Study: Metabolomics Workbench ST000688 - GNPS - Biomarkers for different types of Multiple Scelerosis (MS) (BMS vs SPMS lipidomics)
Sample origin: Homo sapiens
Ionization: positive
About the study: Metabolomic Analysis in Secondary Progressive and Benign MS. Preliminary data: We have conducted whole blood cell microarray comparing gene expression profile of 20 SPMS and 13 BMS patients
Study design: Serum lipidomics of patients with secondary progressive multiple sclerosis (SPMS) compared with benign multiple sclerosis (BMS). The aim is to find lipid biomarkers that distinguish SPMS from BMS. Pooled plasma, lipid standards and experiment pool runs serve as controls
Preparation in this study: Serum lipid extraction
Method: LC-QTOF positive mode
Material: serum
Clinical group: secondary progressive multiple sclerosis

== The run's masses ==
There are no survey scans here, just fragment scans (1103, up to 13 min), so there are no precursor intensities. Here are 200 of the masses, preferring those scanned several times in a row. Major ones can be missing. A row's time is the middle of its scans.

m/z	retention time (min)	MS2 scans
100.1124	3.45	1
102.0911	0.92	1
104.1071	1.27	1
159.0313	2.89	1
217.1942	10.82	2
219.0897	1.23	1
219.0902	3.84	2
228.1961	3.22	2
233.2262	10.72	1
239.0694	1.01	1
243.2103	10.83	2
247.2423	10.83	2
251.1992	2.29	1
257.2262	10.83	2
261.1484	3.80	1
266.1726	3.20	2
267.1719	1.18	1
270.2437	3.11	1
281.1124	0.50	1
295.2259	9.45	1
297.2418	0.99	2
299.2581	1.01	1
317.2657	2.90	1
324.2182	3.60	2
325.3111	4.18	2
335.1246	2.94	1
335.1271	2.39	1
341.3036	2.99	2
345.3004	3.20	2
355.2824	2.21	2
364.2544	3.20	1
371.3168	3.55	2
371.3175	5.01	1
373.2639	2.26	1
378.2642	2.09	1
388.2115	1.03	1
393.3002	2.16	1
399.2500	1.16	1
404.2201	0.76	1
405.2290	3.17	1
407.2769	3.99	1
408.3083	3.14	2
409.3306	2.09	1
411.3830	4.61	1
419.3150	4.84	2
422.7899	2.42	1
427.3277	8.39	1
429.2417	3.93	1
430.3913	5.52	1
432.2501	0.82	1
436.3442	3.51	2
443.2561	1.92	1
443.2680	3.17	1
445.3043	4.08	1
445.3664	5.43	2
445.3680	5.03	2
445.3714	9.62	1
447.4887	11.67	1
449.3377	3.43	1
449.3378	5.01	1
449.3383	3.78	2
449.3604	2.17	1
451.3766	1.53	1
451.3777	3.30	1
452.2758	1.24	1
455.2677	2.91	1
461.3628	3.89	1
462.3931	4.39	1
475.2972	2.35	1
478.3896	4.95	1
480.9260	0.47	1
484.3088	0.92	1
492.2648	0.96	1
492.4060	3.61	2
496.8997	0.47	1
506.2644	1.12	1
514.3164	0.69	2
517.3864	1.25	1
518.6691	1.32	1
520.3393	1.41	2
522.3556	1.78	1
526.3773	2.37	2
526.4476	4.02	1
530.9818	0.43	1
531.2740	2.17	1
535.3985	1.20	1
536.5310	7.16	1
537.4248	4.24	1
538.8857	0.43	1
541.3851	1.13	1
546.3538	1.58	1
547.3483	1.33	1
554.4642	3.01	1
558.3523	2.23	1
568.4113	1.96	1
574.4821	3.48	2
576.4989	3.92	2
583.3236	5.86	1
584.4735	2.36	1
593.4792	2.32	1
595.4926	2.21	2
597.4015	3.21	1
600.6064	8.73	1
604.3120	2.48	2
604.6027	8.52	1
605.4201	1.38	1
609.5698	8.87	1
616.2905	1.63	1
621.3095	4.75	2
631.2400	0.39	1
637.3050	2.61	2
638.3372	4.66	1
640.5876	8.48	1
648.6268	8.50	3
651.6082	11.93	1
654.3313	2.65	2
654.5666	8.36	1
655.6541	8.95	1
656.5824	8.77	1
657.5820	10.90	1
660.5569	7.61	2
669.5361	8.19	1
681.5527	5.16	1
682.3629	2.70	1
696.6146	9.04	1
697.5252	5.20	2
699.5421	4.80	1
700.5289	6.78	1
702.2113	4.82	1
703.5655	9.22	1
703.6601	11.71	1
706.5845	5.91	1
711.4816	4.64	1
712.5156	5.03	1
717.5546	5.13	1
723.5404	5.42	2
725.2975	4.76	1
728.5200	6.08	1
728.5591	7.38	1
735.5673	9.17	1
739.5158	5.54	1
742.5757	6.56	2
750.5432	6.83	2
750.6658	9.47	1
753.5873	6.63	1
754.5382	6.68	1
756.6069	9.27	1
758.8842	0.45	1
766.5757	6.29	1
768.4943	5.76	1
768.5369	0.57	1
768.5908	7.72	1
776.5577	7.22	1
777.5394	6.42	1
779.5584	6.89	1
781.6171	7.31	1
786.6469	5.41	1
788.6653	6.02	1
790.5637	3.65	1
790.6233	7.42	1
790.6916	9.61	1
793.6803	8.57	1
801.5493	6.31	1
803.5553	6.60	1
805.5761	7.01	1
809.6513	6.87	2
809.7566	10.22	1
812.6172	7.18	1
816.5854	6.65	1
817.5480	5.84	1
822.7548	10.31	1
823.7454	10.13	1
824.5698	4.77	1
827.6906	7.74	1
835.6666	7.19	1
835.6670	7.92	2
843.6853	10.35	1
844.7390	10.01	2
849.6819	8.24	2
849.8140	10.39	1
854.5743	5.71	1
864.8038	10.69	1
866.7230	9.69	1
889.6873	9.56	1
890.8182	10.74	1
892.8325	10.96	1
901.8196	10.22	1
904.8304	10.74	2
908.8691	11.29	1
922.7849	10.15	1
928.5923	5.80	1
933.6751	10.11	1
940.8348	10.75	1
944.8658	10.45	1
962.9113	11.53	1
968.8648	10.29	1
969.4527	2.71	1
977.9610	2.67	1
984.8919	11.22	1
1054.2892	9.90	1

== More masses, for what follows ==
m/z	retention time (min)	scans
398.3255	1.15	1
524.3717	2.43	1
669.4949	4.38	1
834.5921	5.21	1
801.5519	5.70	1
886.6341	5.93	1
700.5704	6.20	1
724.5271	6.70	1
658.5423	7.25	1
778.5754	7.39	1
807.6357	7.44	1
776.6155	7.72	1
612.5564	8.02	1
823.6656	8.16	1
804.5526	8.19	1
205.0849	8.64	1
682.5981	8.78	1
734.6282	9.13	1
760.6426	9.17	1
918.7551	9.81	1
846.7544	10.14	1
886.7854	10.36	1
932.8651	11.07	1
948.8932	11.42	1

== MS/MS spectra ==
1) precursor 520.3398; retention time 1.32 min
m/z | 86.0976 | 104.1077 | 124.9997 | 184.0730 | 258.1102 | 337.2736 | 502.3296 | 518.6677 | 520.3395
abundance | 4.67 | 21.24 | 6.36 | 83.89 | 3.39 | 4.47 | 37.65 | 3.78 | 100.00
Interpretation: [M+H]+ of LPC 18:2, C26H50NO7P (rule-based lipid annotation).
Peak assignments: 520.3395 C26H51NO7P+ precursor | 502.3296 C26H49NO6P+ (loss of H2O) | 337.2736 C21H37O3+ (loss of C5H14NO4P) | 258.1102 C8H21NO6P+ | 184.0730 C5H15NO4P+ | 124.9997 C2H6O4P+ | 104.1077 C5H14NO+

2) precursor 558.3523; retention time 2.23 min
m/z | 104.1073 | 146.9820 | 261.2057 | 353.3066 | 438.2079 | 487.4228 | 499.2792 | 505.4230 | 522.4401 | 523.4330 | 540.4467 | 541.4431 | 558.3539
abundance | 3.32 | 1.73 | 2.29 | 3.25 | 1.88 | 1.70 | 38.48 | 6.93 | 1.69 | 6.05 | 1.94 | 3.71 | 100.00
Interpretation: Tentatively the lipid LPC 19:1 (C27H54NO7P, [M+Na]+). Estimated probability 0.58.
Peak assignments: 558.3539 C27H54NNaO7P+ precursor | 499.2792 C24H45NaO7P+ (loss of C3H9N) | 261.2057 C14H29O4+ | 146.9820 C2H5NaO4P+ | 104.1073 C5H14NO+

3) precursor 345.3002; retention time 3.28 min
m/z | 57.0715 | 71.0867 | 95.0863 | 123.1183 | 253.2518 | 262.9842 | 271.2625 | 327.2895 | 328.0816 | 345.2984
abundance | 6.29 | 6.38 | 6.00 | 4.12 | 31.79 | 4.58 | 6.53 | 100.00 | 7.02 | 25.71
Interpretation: Tentatively the lipid MG 17:0 (C20H40O4, [M+H]+). Estimated probability 0.62.
Peak assignments: 345.2984 C20H41O4+ precursor | 327.2895 C20H39O3+ (loss of H2O) | 271.2625 C17H35O2+ (loss of C3H6O2) | 253.2518 C17H33O+ (loss of C3H8O3) | 95.0863 C7H11+

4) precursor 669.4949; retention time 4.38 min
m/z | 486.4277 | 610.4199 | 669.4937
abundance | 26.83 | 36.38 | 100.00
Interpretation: Tentatively the lipid SM 30:1;O2 (C35H71N2O6P, [M+Na]+). Estimated probability 0.54.
Peak assignments: 669.4937 C35H71N2NaO6P+ precursor | 610.4199 C32H62NNaO6P+ (loss of C3H9N)

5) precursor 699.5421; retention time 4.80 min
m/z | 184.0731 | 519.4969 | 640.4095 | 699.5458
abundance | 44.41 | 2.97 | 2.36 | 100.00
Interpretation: Fragments are those of a sphingomyelin. Mass fits SM 34:3;O2, C39H75N2O6P, as [M+H]+.
Peak assignments: 699.5458 C39H76N2O6P+ precursor | 184.0731 C5H15NO4P+

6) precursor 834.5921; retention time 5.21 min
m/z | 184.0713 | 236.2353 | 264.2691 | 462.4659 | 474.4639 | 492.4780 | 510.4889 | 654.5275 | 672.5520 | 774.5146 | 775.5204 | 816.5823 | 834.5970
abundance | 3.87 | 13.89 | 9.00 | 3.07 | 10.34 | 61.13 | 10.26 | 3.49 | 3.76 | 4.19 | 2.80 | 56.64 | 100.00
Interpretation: Tentatively the lipid Hex2Cer 32:1;O2 (C44H83NO13, [M+H]+). Estimated probability 0.57.
Peak assignments: 834.5970 C44H84NO13+ precursor | 816.5823 C44H82NO12+ (loss of H2O) | 775.5204 C41H75O13+ (loss of C3H9N) | 654.5275 C38H72NO7+ (loss of C6H12O6) | 510.4889 C32H64NO3+ | 492.4780 C32H62NO2+ | 474.4639 C32H60NO+ | 462.4659 C31H60NO+ | 264.2691 C18H34N+

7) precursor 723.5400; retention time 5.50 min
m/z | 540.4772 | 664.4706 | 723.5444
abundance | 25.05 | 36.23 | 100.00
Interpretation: Tentatively the lipid SM 34:2;O2 (C39H77N2O6P, [M+Na]+). Estimated probability 0.55.
Peak assignments: 723.5444 C39H77N2NaO6P+ precursor | 664.4706 C36H68NNaO6P+ (loss of C3H9N)

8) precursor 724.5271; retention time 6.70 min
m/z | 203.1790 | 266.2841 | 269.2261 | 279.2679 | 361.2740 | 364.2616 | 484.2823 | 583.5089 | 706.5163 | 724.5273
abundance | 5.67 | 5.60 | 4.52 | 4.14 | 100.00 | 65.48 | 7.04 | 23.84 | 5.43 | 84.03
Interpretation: Tentatively the lipid PE O-36:5 (C41H74NO7P, [M+H]+). Estimated probability 0.59.
Peak assignments: 724.5273 C41H75NO7P+ precursor | 706.5163 C41H73NO6P+ (loss of H2O) | 583.5089 C39H67O3+ (loss of C2H8NO4P) | 484.2823 C25H43NO6P+ | 361.2740 C23H37O3+ | 279.2679 C19H35O+ | 269.2261 C20H29+ | 266.2841 C18H36N+ | 203.1790 C15H23+

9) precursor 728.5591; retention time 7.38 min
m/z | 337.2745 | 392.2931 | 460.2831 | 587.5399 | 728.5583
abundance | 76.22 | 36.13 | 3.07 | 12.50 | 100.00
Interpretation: Tentatively the lipid PE O-36:3 (C41H78NO7P, [M+H]+). Estimated probability 0.52.
Peak assignments: 728.5583 C41H79NO7P+ precursor | 587.5399 C39H71O3+ (loss of C2H8NO4P) | 460.2831 C23H43NO6P+ | 337.2745 C21H37O3+

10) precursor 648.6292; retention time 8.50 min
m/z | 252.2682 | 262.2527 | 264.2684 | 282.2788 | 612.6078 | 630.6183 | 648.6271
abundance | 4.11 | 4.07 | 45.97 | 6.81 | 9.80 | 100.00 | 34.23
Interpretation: Cer 18:1;O2/24:1, C42H81NO3, [M+H]+; ceramide by its class-specific fragments.
Peak assignments: 648.6271 C42H82NO3+ precursor | 630.6183 C42H80NO2+ (loss of H2O) | 612.6078 C42H78NO+ (loss of 2 H2O) | 282.2788 C18H36NO+ | 264.2684 C18H34N+ | 262.2527 C18H32N+ | 252.2682 C17H34N+

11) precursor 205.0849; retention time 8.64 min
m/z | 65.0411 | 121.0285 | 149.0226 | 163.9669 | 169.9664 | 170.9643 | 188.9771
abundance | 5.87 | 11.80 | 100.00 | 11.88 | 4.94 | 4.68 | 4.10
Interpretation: Likely Monobutyl phthalate, CCCCOC(=O)c1ccccc1C(=O)O or a close isomer (C12H14O4, [M+H-H2O]+). Estimated probability 0.82. Class: Benzene and substituted derivatives.
Chance of each structure for C12H14O4 [M+H-H2O]+: Monobutyl phthalate, CCCCOC(=O)c1ccccc1C(=O)O: 0.39 | other: 0.61
Peak assignments: 149.0226 C8H5O3+ (loss of C4H8) | 121.0285 C7H5O2+ (loss of C5H8O)

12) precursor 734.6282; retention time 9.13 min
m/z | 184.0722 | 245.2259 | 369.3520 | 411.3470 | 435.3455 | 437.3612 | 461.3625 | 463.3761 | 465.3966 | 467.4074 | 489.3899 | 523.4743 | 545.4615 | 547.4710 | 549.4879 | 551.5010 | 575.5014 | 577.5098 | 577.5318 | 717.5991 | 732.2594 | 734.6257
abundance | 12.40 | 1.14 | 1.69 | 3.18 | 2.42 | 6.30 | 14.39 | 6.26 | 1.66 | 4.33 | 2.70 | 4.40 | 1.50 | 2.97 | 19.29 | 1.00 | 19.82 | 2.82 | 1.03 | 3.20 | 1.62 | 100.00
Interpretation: triacylglycerol; TG 42:3; C45H80O6; [M+NH4]+.
Peak assignments: 734.6257 C45H84NO6+ precursor | 717.5991 C45H81O6+ (loss of NH3) | 575.5014 C37H67O4+ (loss of C8H17NO2) | 551.5010 C35H67O4+ (loss of C10H17NO2) | 549.4879 C35H65O4+ (loss of C10H19NO2) | 547.4710 C35H63O4+ (loss of C10H21NO2) | 523.4743 C33H63O4+ | 489.3899 C31H53O4+ | 467.4074 C29H55O4+ | 463.3761 C29H51O4+ | 461.3625 C29H49O4+ | 437.3612 C27H49O4+ | 435.3455 C27H47O4+ | 411.3470 C25H47O4+ | 369.3520 C27H45+ | 245.2259 C18H29+

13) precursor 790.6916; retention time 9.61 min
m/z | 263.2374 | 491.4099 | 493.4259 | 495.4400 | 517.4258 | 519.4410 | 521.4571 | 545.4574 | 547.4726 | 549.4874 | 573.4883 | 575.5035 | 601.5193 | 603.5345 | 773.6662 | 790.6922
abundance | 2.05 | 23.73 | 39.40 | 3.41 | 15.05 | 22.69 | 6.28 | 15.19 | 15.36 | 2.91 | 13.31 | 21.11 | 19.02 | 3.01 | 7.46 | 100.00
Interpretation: triacylglycerol; TG 46:3; C49H88O6; [M+NH4]+.
Peak assignments: 790.6922 C49H92NO6+ precursor | 773.6662 C49H89O6+ (loss of NH3) | 603.5345 C39H71O4+ (loss of C10H21NO2) | 601.5193 C39H69O4+ (loss of C10H23NO2) | 575.5035 C37H67O4+ | 573.4883 C37H65O4+ | 549.4874 C35H65O4+ | 547.4726 C35H63O4+ | 545.4574 C35H61O4+ | 521.4571 C33H61O4+ | 519.4410 C33H59O4+ | 517.4258 C33H57O4+ | 495.4400 C31H59O4+ | 493.4259 C31H57O4+ | 491.4099 C31H55O4+ | 263.2374 C18H31O+

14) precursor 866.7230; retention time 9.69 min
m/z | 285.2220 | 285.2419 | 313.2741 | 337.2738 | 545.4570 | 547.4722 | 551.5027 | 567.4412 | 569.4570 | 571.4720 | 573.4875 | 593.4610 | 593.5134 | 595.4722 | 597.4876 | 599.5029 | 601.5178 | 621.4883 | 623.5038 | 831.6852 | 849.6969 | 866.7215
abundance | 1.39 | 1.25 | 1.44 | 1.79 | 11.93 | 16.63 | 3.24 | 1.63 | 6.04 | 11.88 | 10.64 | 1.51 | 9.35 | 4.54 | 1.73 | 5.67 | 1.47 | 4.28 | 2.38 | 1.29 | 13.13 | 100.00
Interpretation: triacylglycerol; TG 52:7; C55H92O6; [M+NH4]+.
Peak assignments: 866.7215 C55H96NO6+ precursor | 849.6969 C55H93O6+ (loss of NH3) | 831.6852 C55H91O5+ (loss of H2O + NH3) | 623.5038 C41H67O4+ | 621.4883 C41H65O4+ | 601.5178 C39H69O4+ | 599.5029 C39H67O4+ | 597.4876 C39H65O4+ | 595.4722 C39H63O4+ | 593.5134 C37H69O5+ | 573.4875 C37H65O4+ | 571.4720 C37H63O4+ | 569.4570 C37H61O4+ | 567.4412 C37H59O4+ | 551.5027 C35H67O4+ | 547.4722 C35H63O4+ | 545.4570 C35H61O4+ | 337.2738 C21H37O3+ | 313.2741 C19H37O3+ | 285.2419 C17H33O3+ | 285.2220 C20H29O+

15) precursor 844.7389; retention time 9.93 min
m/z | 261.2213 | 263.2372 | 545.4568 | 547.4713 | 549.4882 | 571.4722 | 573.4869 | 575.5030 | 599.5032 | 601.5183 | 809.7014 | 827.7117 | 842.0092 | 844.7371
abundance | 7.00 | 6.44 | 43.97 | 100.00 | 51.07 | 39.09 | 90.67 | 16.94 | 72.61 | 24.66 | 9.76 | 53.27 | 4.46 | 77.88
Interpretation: triacylglycerol; TG 50:4; C53H94O6; [M+NH4]+.
Peak assignments: 844.7371 C53H98NO6+ precursor | 827.7117 C53H95O6+ (loss of NH3) | 809.7014 C53H93O5+ (loss of H2O + NH3) | 601.5183 C39H69O4+ | 599.5032 C39H67O4+ | 575.5030 C37H67O4+ | 573.4869 C37H65O4+ | 571.4722 C37H63O4+ | 549.4882 C35H65O4+ | 547.4713 C35H63O4+ | 545.4568 C35H61O4+ | 263.2372 C18H31O+ | 261.2213 C18H29O+

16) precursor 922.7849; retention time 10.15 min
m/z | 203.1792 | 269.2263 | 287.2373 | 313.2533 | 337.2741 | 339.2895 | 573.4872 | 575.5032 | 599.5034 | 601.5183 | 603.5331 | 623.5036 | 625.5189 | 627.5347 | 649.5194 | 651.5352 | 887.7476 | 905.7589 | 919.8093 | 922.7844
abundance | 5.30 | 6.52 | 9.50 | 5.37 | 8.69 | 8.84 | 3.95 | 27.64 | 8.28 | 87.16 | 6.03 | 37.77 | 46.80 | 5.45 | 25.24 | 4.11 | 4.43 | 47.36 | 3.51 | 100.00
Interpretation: Lipid: TG 56:7 (C59H100O6, [M+NH4]+).
Peak assignments: 922.7844 C59H104NO6+ precursor | 905.7589 C59H101O6+ (loss of NH3) | 887.7476 C59H99O5+ (loss of H2O + NH3) | 651.5352 C43H71O4+ | 649.5194 C43H69O4+ | 627.5347 C41H71O4+ | 625.5189 C41H69O4+ | 623.5036 C41H67O4+ | 603.5331 C39H71O4+ | 601.5183 C39H69O4+ | 599.5034 C39H67O4+ | 575.5032 C37H67O4+ | 573.4872 C37H65O4+ | 339.2895 C21H39O3+ | 337.2741 C21H37O3+ | 313.2533 C22H33O+ | 287.2373 C20H31O+ | 269.2263 C20H29+ | 203.1792 C15H23+

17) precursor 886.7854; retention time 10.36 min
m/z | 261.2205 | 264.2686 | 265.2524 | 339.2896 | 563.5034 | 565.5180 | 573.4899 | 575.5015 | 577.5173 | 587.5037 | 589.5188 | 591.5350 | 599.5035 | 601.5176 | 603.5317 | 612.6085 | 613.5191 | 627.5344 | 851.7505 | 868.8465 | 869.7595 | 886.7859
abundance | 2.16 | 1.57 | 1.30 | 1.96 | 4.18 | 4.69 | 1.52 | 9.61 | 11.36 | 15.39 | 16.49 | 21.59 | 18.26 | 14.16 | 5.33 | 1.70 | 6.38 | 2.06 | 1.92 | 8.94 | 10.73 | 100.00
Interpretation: [M+NH4]+ of TG 53:4, C56H100O6 (rule-based lipid annotation).
Peak assignments: 886.7859 C56H104NO6+ precursor | 869.7595 C56H101O6+ (loss of NH3) | 851.7505 C56H99O5+ (loss of H2O + NH3) | 627.5344 C41H71O4+ | 613.5191 C40H69O4+ | 612.6085 C42H78NO+ | 603.5317 C39H71O4+ | 601.5176 C39H69O4+ | 599.5035 C39H67O4+ | 591.5350 C38H71O4+ | 589.5188 C38H69O4+ | 587.5037 C38H67O4+ | 577.5173 C37H69O4+ | 575.5015 C37H67O4+ | 573.4899 C37H65O4+ | 565.5180 C36H69O4+ | 563.5034 C36H67O4+ | 339.2896 C21H39O3+ | 265.2524 C18H33O+ | 264.2686 C18H34N+ | 261.2205 C18H29O+

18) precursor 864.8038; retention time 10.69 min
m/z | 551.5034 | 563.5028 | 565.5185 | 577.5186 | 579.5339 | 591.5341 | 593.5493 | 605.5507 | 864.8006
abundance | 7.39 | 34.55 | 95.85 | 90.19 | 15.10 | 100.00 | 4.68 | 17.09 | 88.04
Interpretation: [M+NH4]+ of TG 51:1, C54H102O6 (rule-based lipid annotation).
Peak assignments: 864.8006 C54H106NO6+ precursor | 605.5507 C39H73O4+ | 593.5493 C38H73O4+ | 591.5341 C38H71O4+ | 579.5339 C37H71O4+ | 577.5186 C37H69O4+ | 565.5185 C36H69O4+ | 563.5028 C36H67O4+ | 551.5034 C35H67O4+

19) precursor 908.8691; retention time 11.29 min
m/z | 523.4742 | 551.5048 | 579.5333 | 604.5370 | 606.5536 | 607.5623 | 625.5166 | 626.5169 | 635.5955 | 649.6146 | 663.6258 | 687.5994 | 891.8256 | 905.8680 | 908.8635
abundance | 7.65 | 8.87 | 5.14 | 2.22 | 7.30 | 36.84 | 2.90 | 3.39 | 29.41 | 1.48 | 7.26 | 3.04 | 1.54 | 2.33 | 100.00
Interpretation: triacylglycerol; TG 54:0; C57H110O6; [M+NH4]+.
Peak assignments: 908.8635 C57H114NO6+ precursor | 663.6258 C43H83O4+ | 649.6146 C42H81O4+ | 635.5955 C41H79O4+ | 607.5623 C39H75O4+ | 579.5333 C37H71O4+ | 551.5048 C35H67O4+ | 523.4742 C33H63O4+

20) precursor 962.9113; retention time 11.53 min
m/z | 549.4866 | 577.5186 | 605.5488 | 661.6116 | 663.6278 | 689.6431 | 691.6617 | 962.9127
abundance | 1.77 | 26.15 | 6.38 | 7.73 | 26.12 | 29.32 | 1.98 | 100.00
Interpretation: triacylglycerol; TG 58:1; C61H116O6; [M+NH4]+.
Peak assignments: 962.9127 C61H120NO6+ precursor | 691.6617 C45H87O4+ | 689.6431 C45H85O4+ | 663.6278 C43H83O4+ | 661.6116 C43H81O4+ | 605.5488 C39H73O4+ | 577.5186 C37H69O4+ | 549.4866 C35H65O4+

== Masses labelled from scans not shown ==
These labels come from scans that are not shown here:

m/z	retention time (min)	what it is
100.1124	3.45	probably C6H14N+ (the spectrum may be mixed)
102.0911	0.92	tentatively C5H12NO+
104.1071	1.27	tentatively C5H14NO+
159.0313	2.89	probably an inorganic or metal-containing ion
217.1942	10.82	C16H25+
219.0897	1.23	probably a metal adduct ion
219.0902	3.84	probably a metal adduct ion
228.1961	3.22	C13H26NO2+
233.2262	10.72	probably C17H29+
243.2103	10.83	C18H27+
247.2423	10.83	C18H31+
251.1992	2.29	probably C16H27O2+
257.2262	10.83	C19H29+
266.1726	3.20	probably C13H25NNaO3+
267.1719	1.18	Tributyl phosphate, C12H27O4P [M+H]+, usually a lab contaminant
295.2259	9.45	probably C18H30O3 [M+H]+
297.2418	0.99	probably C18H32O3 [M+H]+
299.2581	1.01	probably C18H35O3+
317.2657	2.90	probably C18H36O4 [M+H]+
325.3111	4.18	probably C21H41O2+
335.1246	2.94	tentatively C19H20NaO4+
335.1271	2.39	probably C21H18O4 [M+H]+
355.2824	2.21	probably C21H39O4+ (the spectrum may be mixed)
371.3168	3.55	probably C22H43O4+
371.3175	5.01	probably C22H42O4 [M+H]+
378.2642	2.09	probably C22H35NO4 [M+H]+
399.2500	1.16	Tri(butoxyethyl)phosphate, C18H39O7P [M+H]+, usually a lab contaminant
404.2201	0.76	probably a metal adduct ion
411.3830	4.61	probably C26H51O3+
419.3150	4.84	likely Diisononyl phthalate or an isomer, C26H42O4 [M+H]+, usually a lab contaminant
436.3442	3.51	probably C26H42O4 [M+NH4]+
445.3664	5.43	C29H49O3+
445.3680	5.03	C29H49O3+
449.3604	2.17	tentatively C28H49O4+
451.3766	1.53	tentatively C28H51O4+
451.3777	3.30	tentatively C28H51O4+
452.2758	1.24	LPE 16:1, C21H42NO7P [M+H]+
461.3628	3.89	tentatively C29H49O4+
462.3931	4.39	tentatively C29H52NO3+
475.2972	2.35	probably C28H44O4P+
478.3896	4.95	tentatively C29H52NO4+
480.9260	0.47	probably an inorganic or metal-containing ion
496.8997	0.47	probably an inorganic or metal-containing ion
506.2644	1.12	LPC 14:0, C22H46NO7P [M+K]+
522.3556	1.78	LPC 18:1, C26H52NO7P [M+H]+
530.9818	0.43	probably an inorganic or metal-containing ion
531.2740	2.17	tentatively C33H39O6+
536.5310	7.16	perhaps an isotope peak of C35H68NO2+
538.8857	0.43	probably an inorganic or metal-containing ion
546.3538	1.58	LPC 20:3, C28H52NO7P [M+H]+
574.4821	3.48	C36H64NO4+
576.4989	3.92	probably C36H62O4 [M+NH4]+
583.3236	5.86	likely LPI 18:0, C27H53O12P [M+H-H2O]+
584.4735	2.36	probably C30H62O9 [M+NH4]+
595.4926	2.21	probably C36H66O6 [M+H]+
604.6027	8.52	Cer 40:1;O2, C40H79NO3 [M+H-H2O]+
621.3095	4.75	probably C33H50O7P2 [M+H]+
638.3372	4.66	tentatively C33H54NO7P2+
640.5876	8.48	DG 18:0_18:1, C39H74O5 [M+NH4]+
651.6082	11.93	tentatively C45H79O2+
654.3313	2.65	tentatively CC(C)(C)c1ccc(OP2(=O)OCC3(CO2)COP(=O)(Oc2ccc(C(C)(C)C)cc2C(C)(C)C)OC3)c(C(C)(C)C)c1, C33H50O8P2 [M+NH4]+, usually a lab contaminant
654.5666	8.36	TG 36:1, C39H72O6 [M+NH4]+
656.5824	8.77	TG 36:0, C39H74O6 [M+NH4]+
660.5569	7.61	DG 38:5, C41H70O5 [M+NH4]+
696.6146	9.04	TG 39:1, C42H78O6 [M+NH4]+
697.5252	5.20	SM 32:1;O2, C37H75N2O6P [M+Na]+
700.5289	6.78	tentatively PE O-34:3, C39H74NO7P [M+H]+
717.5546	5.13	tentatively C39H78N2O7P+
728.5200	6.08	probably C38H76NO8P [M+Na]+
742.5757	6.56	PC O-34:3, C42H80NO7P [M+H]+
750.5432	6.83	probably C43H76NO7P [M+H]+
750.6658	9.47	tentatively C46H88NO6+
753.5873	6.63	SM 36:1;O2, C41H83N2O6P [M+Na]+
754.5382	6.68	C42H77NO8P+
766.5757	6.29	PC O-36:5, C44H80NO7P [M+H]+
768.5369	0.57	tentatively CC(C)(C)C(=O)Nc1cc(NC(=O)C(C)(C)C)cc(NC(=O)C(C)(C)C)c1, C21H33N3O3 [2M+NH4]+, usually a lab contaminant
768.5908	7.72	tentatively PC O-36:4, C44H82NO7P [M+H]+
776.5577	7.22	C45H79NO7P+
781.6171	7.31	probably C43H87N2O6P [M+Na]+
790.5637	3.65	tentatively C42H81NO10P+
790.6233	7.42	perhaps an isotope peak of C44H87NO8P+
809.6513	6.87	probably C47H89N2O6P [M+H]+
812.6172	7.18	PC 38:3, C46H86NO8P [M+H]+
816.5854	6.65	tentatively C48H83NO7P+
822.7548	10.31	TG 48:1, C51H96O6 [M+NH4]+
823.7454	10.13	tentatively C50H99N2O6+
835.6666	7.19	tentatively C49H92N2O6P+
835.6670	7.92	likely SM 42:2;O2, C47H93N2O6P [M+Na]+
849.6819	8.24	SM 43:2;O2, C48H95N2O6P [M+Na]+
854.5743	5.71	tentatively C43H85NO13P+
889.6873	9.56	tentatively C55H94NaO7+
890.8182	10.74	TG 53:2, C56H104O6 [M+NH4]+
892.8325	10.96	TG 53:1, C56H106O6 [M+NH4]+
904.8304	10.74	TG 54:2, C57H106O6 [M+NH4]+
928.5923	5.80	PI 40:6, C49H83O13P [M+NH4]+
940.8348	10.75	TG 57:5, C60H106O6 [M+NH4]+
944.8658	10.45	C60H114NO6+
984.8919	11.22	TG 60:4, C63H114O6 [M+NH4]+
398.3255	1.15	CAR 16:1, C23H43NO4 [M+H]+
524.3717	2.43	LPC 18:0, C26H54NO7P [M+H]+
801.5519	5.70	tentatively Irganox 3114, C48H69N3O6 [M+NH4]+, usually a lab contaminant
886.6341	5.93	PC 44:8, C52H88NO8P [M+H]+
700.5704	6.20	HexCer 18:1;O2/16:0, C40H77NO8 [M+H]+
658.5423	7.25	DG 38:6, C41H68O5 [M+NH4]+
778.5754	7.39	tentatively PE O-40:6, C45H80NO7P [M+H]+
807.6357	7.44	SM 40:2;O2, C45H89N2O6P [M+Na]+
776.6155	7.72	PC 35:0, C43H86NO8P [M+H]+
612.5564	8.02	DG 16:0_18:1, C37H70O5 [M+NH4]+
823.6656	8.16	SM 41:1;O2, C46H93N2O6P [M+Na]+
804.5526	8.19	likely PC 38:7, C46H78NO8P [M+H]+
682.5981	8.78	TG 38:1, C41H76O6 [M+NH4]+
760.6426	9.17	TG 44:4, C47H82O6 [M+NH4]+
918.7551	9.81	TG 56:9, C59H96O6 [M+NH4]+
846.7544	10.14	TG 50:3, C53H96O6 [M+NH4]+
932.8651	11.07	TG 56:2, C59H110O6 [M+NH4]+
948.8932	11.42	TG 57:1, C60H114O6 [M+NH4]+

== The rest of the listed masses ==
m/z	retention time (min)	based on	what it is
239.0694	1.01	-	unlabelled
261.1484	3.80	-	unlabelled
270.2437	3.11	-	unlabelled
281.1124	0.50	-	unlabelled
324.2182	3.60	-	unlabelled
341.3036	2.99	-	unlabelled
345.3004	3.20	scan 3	tentatively MG 17:0, C20H40O4 [M+H]+
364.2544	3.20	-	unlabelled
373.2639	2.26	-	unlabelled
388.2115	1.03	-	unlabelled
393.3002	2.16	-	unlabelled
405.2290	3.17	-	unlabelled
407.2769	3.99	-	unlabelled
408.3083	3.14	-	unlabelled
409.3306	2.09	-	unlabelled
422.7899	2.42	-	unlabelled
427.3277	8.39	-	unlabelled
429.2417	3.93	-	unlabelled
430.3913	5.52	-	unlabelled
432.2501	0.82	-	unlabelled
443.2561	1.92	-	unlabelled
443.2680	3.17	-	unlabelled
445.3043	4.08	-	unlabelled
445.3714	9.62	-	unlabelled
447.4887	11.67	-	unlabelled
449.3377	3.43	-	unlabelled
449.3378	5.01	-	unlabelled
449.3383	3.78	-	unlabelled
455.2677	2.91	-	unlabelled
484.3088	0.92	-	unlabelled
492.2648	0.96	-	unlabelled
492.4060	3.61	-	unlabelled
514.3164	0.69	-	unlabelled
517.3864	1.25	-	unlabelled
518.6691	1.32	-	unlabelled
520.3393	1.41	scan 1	LPC 18:2, C26H50NO7P [M+H]+
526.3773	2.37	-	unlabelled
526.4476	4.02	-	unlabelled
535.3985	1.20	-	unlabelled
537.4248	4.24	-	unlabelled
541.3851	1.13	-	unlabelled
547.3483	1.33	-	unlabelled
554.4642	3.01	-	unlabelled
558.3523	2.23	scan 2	tentatively LPC 19:1, C27H54NO7P [M+Na]+
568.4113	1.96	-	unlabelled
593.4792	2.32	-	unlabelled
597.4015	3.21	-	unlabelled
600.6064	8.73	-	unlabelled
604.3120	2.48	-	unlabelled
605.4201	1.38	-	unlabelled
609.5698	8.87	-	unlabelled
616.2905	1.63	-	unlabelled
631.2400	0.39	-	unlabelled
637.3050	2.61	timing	probably [M+H]+ of the molecule that gives 654.3313 (C33H50O8P2), usually a lab contaminant
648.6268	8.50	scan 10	Cer 18:1;O2/24:1, C42H81NO3 [M+H]+
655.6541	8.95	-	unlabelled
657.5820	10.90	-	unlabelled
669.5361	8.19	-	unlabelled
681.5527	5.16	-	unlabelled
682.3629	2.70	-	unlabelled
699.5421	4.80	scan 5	SM 34:3;O2, C39H75N2O6P [M+H]+
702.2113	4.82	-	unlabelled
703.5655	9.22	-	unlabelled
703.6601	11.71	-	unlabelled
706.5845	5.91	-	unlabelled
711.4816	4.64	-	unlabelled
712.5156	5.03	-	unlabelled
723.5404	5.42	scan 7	tentatively SM 34:2;O2, C39H77N2O6P [M+Na]+
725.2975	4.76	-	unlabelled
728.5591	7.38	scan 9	tentatively PE O-36:3, C41H78NO7P [M+H]+
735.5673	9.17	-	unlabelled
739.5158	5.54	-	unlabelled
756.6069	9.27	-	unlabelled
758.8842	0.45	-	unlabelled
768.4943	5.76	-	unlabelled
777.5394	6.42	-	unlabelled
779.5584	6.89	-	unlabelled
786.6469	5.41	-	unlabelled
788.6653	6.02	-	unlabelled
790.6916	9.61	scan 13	TG 46:3, C49H88O6 [M+NH4]+
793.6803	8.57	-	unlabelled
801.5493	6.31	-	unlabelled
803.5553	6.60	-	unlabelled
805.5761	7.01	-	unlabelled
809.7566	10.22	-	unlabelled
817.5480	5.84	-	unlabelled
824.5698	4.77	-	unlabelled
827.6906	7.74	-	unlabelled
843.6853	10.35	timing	probably [M+K]+ of the molecule that gives 822.7548 (TG 48:1)
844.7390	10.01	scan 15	TG 50:4, C53H94O6 [M+NH4]+
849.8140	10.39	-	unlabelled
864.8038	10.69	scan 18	TG 51:1, C54H102O6 [M+NH4]+
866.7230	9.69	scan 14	TG 52:7, C55H92O6 [M+NH4]+
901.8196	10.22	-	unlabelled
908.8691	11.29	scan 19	TG 54:0, C57H110O6 [M+NH4]+
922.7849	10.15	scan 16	TG 56:7, C59H100O6 [M+NH4]+
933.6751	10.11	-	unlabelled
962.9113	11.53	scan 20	TG 58:1, C61H116O6 [M+NH4]+
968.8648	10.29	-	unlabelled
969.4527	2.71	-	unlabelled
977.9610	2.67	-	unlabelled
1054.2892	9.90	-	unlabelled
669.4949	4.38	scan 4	tentatively SM 30:1;O2, C35H71N2O6P [M+Na]+
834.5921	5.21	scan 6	tentatively Hex2Cer 32:1;O2, C44H83NO13 [M+H]+
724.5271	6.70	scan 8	tentatively PE O-36:5, C41H74NO7P [M+H]+
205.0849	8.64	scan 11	likely Monobutyl phthalate or an isomer, C12H14O4 [M+H-H2O]+, usually a lab contaminant
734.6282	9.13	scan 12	TG 42:3, C45H80O6 [M+NH4]+
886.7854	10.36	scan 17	TG 53:4, C56H100O6 [M+NH4]+

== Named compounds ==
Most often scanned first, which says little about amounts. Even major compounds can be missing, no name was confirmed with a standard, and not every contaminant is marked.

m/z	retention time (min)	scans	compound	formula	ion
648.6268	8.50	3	Cer 18:1;O2/24:1	C42H81NO3	[M+H]+
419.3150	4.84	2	likely Diisononyl phthalate or an isomer, usually a lab contaminant	C26H42O4	[M+H]+
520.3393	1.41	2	LPC 18:2	C26H50NO7P	[M+H]+
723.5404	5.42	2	tentatively SM 34:2;O2	C39H77N2O6P	[M+Na]+
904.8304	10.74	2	TG 54:2	C57H106O6	[M+NH4]+
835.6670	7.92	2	likely SM 42:2;O2	C47H93N2O6P	[M+Na]+
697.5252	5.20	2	SM 32:1;O2	C37H75N2O6P	[M+Na]+
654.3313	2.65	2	tentatively CC(C)(C)c1ccc(OP2(=O)OCC3(CO2)COP(=O)(Oc2ccc(C(C)(C)C)cc2C(C)(C)C)OC3)c(C(C)(C)C)c1, usually a lab contaminant	C33H50O8P2	[M+NH4]+
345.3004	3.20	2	tentatively MG 17:0	C20H40O4	[M+H]+
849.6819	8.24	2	SM 43:2;O2	C48H95N2O6P	[M+Na]+
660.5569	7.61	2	DG 38:5	C41H70O5	[M+NH4]+
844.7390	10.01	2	TG 50:4	C53H94O6	[M+NH4]+
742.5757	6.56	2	PC O-34:3	C42H80NO7P	[M+H]+
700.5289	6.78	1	tentatively PE O-34:3	C39H74NO7P	[M+H]+
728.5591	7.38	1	tentatively PE O-36:3	C41H78NO7P	[M+H]+
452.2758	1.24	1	LPE 16:1	C21H42NO7P	[M+H]+
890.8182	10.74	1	TG 53:2	C56H104O6	[M+NH4]+
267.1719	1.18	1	Tributyl phosphate, usually a lab contaminant	C12H27O4P	[M+H]+
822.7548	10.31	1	TG 48:1	C51H96O6	[M+NH4]+
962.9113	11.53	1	TG 58:1	C61H116O6	[M+NH4]+
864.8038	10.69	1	TG 51:1	C54H102O6	[M+NH4]+
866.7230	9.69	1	TG 52:7	C55H92O6	[M+NH4]+
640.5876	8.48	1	DG 18:0_18:1	C39H74O5	[M+NH4]+
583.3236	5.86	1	likely LPI 18:0	C27H53O12P	[M+H-H2O]+
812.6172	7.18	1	PC 38:3	C46H86NO8P	[M+H]+
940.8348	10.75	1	TG 57:5	C60H106O6	[M+NH4]+
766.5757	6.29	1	PC O-36:5	C44H80NO7P	[M+H]+
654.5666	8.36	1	TG 36:1	C39H72O6	[M+NH4]+
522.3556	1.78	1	LPC 18:1	C26H52NO7P	[M+H]+
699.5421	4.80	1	SM 34:3;O2	C39H75N2O6P	[M+H]+
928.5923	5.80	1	PI 40:6	C49H83O13P	[M+NH4]+
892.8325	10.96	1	TG 53:1	C56H106O6	[M+NH4]+
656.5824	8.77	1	TG 36:0	C39H74O6	[M+NH4]+
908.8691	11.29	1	TG 54:0	C57H110O6	[M+NH4]+
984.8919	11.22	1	TG 60:4	C63H114O6	[M+NH4]+
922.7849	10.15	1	TG 56:7	C59H100O6	[M+NH4]+
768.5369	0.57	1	tentatively CC(C)(C)C(=O)Nc1cc(NC(=O)C(C)(C)C)cc(NC(=O)C(C)(C)C)c1, usually a lab contaminant	C21H33N3O3	[2M+NH4]+
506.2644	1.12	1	LPC 14:0	C22H46NO7P	[M+K]+
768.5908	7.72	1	tentatively PC O-36:4	C44H82NO7P	[M+H]+
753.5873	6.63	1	SM 36:1;O2	C41H83N2O6P	[M+Na]+
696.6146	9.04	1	TG 39:1	C42H78O6	[M+NH4]+
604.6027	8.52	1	Cer 40:1;O2	C40H79NO3	[M+H-H2O]+
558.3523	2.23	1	tentatively LPC 19:1	C27H54NO7P	[M+Na]+
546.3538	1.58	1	LPC 20:3	C28H52NO7P	[M+H]+
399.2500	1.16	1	Tri(butoxyethyl)phosphate, usually a lab contaminant	C18H39O7P	[M+H]+
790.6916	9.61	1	TG 46:3	C49H88O6	[M+NH4]+
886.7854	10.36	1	TG 53:4	C56H100O6	[M+NH4]+
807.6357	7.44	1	SM 40:2;O2	C45H89N2O6P	[M+Na]+
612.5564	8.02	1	DG 16:0_18:1	C37H70O5	[M+NH4]+
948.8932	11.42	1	TG 57:1	C60H114O6	[M+NH4]+
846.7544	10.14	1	TG 50:3	C53H96O6	[M+NH4]+
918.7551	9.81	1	TG 56:9	C59H96O6	[M+NH4]+
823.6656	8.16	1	SM 41:1;O2	C46H93N2O6P	[M+Na]+
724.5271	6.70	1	tentatively PE O-36:5	C41H74NO7P	[M+H]+
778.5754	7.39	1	tentatively PE O-40:6	C45H80NO7P	[M+H]+
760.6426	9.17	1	TG 44:4	C47H82O6	[M+NH4]+
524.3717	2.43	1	LPC 18:0	C26H54NO7P	[M+H]+
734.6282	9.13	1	TG 42:3	C45H80O6	[M+NH4]+
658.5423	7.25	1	DG 38:6	C41H68O5	[M+NH4]+
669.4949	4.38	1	tentatively SM 30:1;O2	C35H71N2O6P	[M+Na]+
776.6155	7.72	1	PC 35:0	C43H86NO8P	[M+H]+
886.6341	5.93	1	PC 44:8	C52H88NO8P	[M+H]+
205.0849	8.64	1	likely Monobutyl phthalate or an isomer, usually a lab contaminant	C12H14O4	[M+H-H2O]+
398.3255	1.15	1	CAR 16:1	C23H43NO4	[M+H]+
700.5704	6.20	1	HexCer 18:1;O2/16:0	C40H77NO8	[M+H]+
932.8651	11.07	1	TG 56:2	C59H110O6	[M+NH4]+
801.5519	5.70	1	tentatively Irganox 3114, usually a lab contaminant	C48H69N3O6	[M+NH4]+
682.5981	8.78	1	TG 38:1	C41H76O6	[M+NH4]+
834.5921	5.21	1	tentatively Hex2Cer 32:1;O2	C44H83NO13	[M+H]+
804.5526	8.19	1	likely PC 38:7	C46H78NO8P	[M+H]+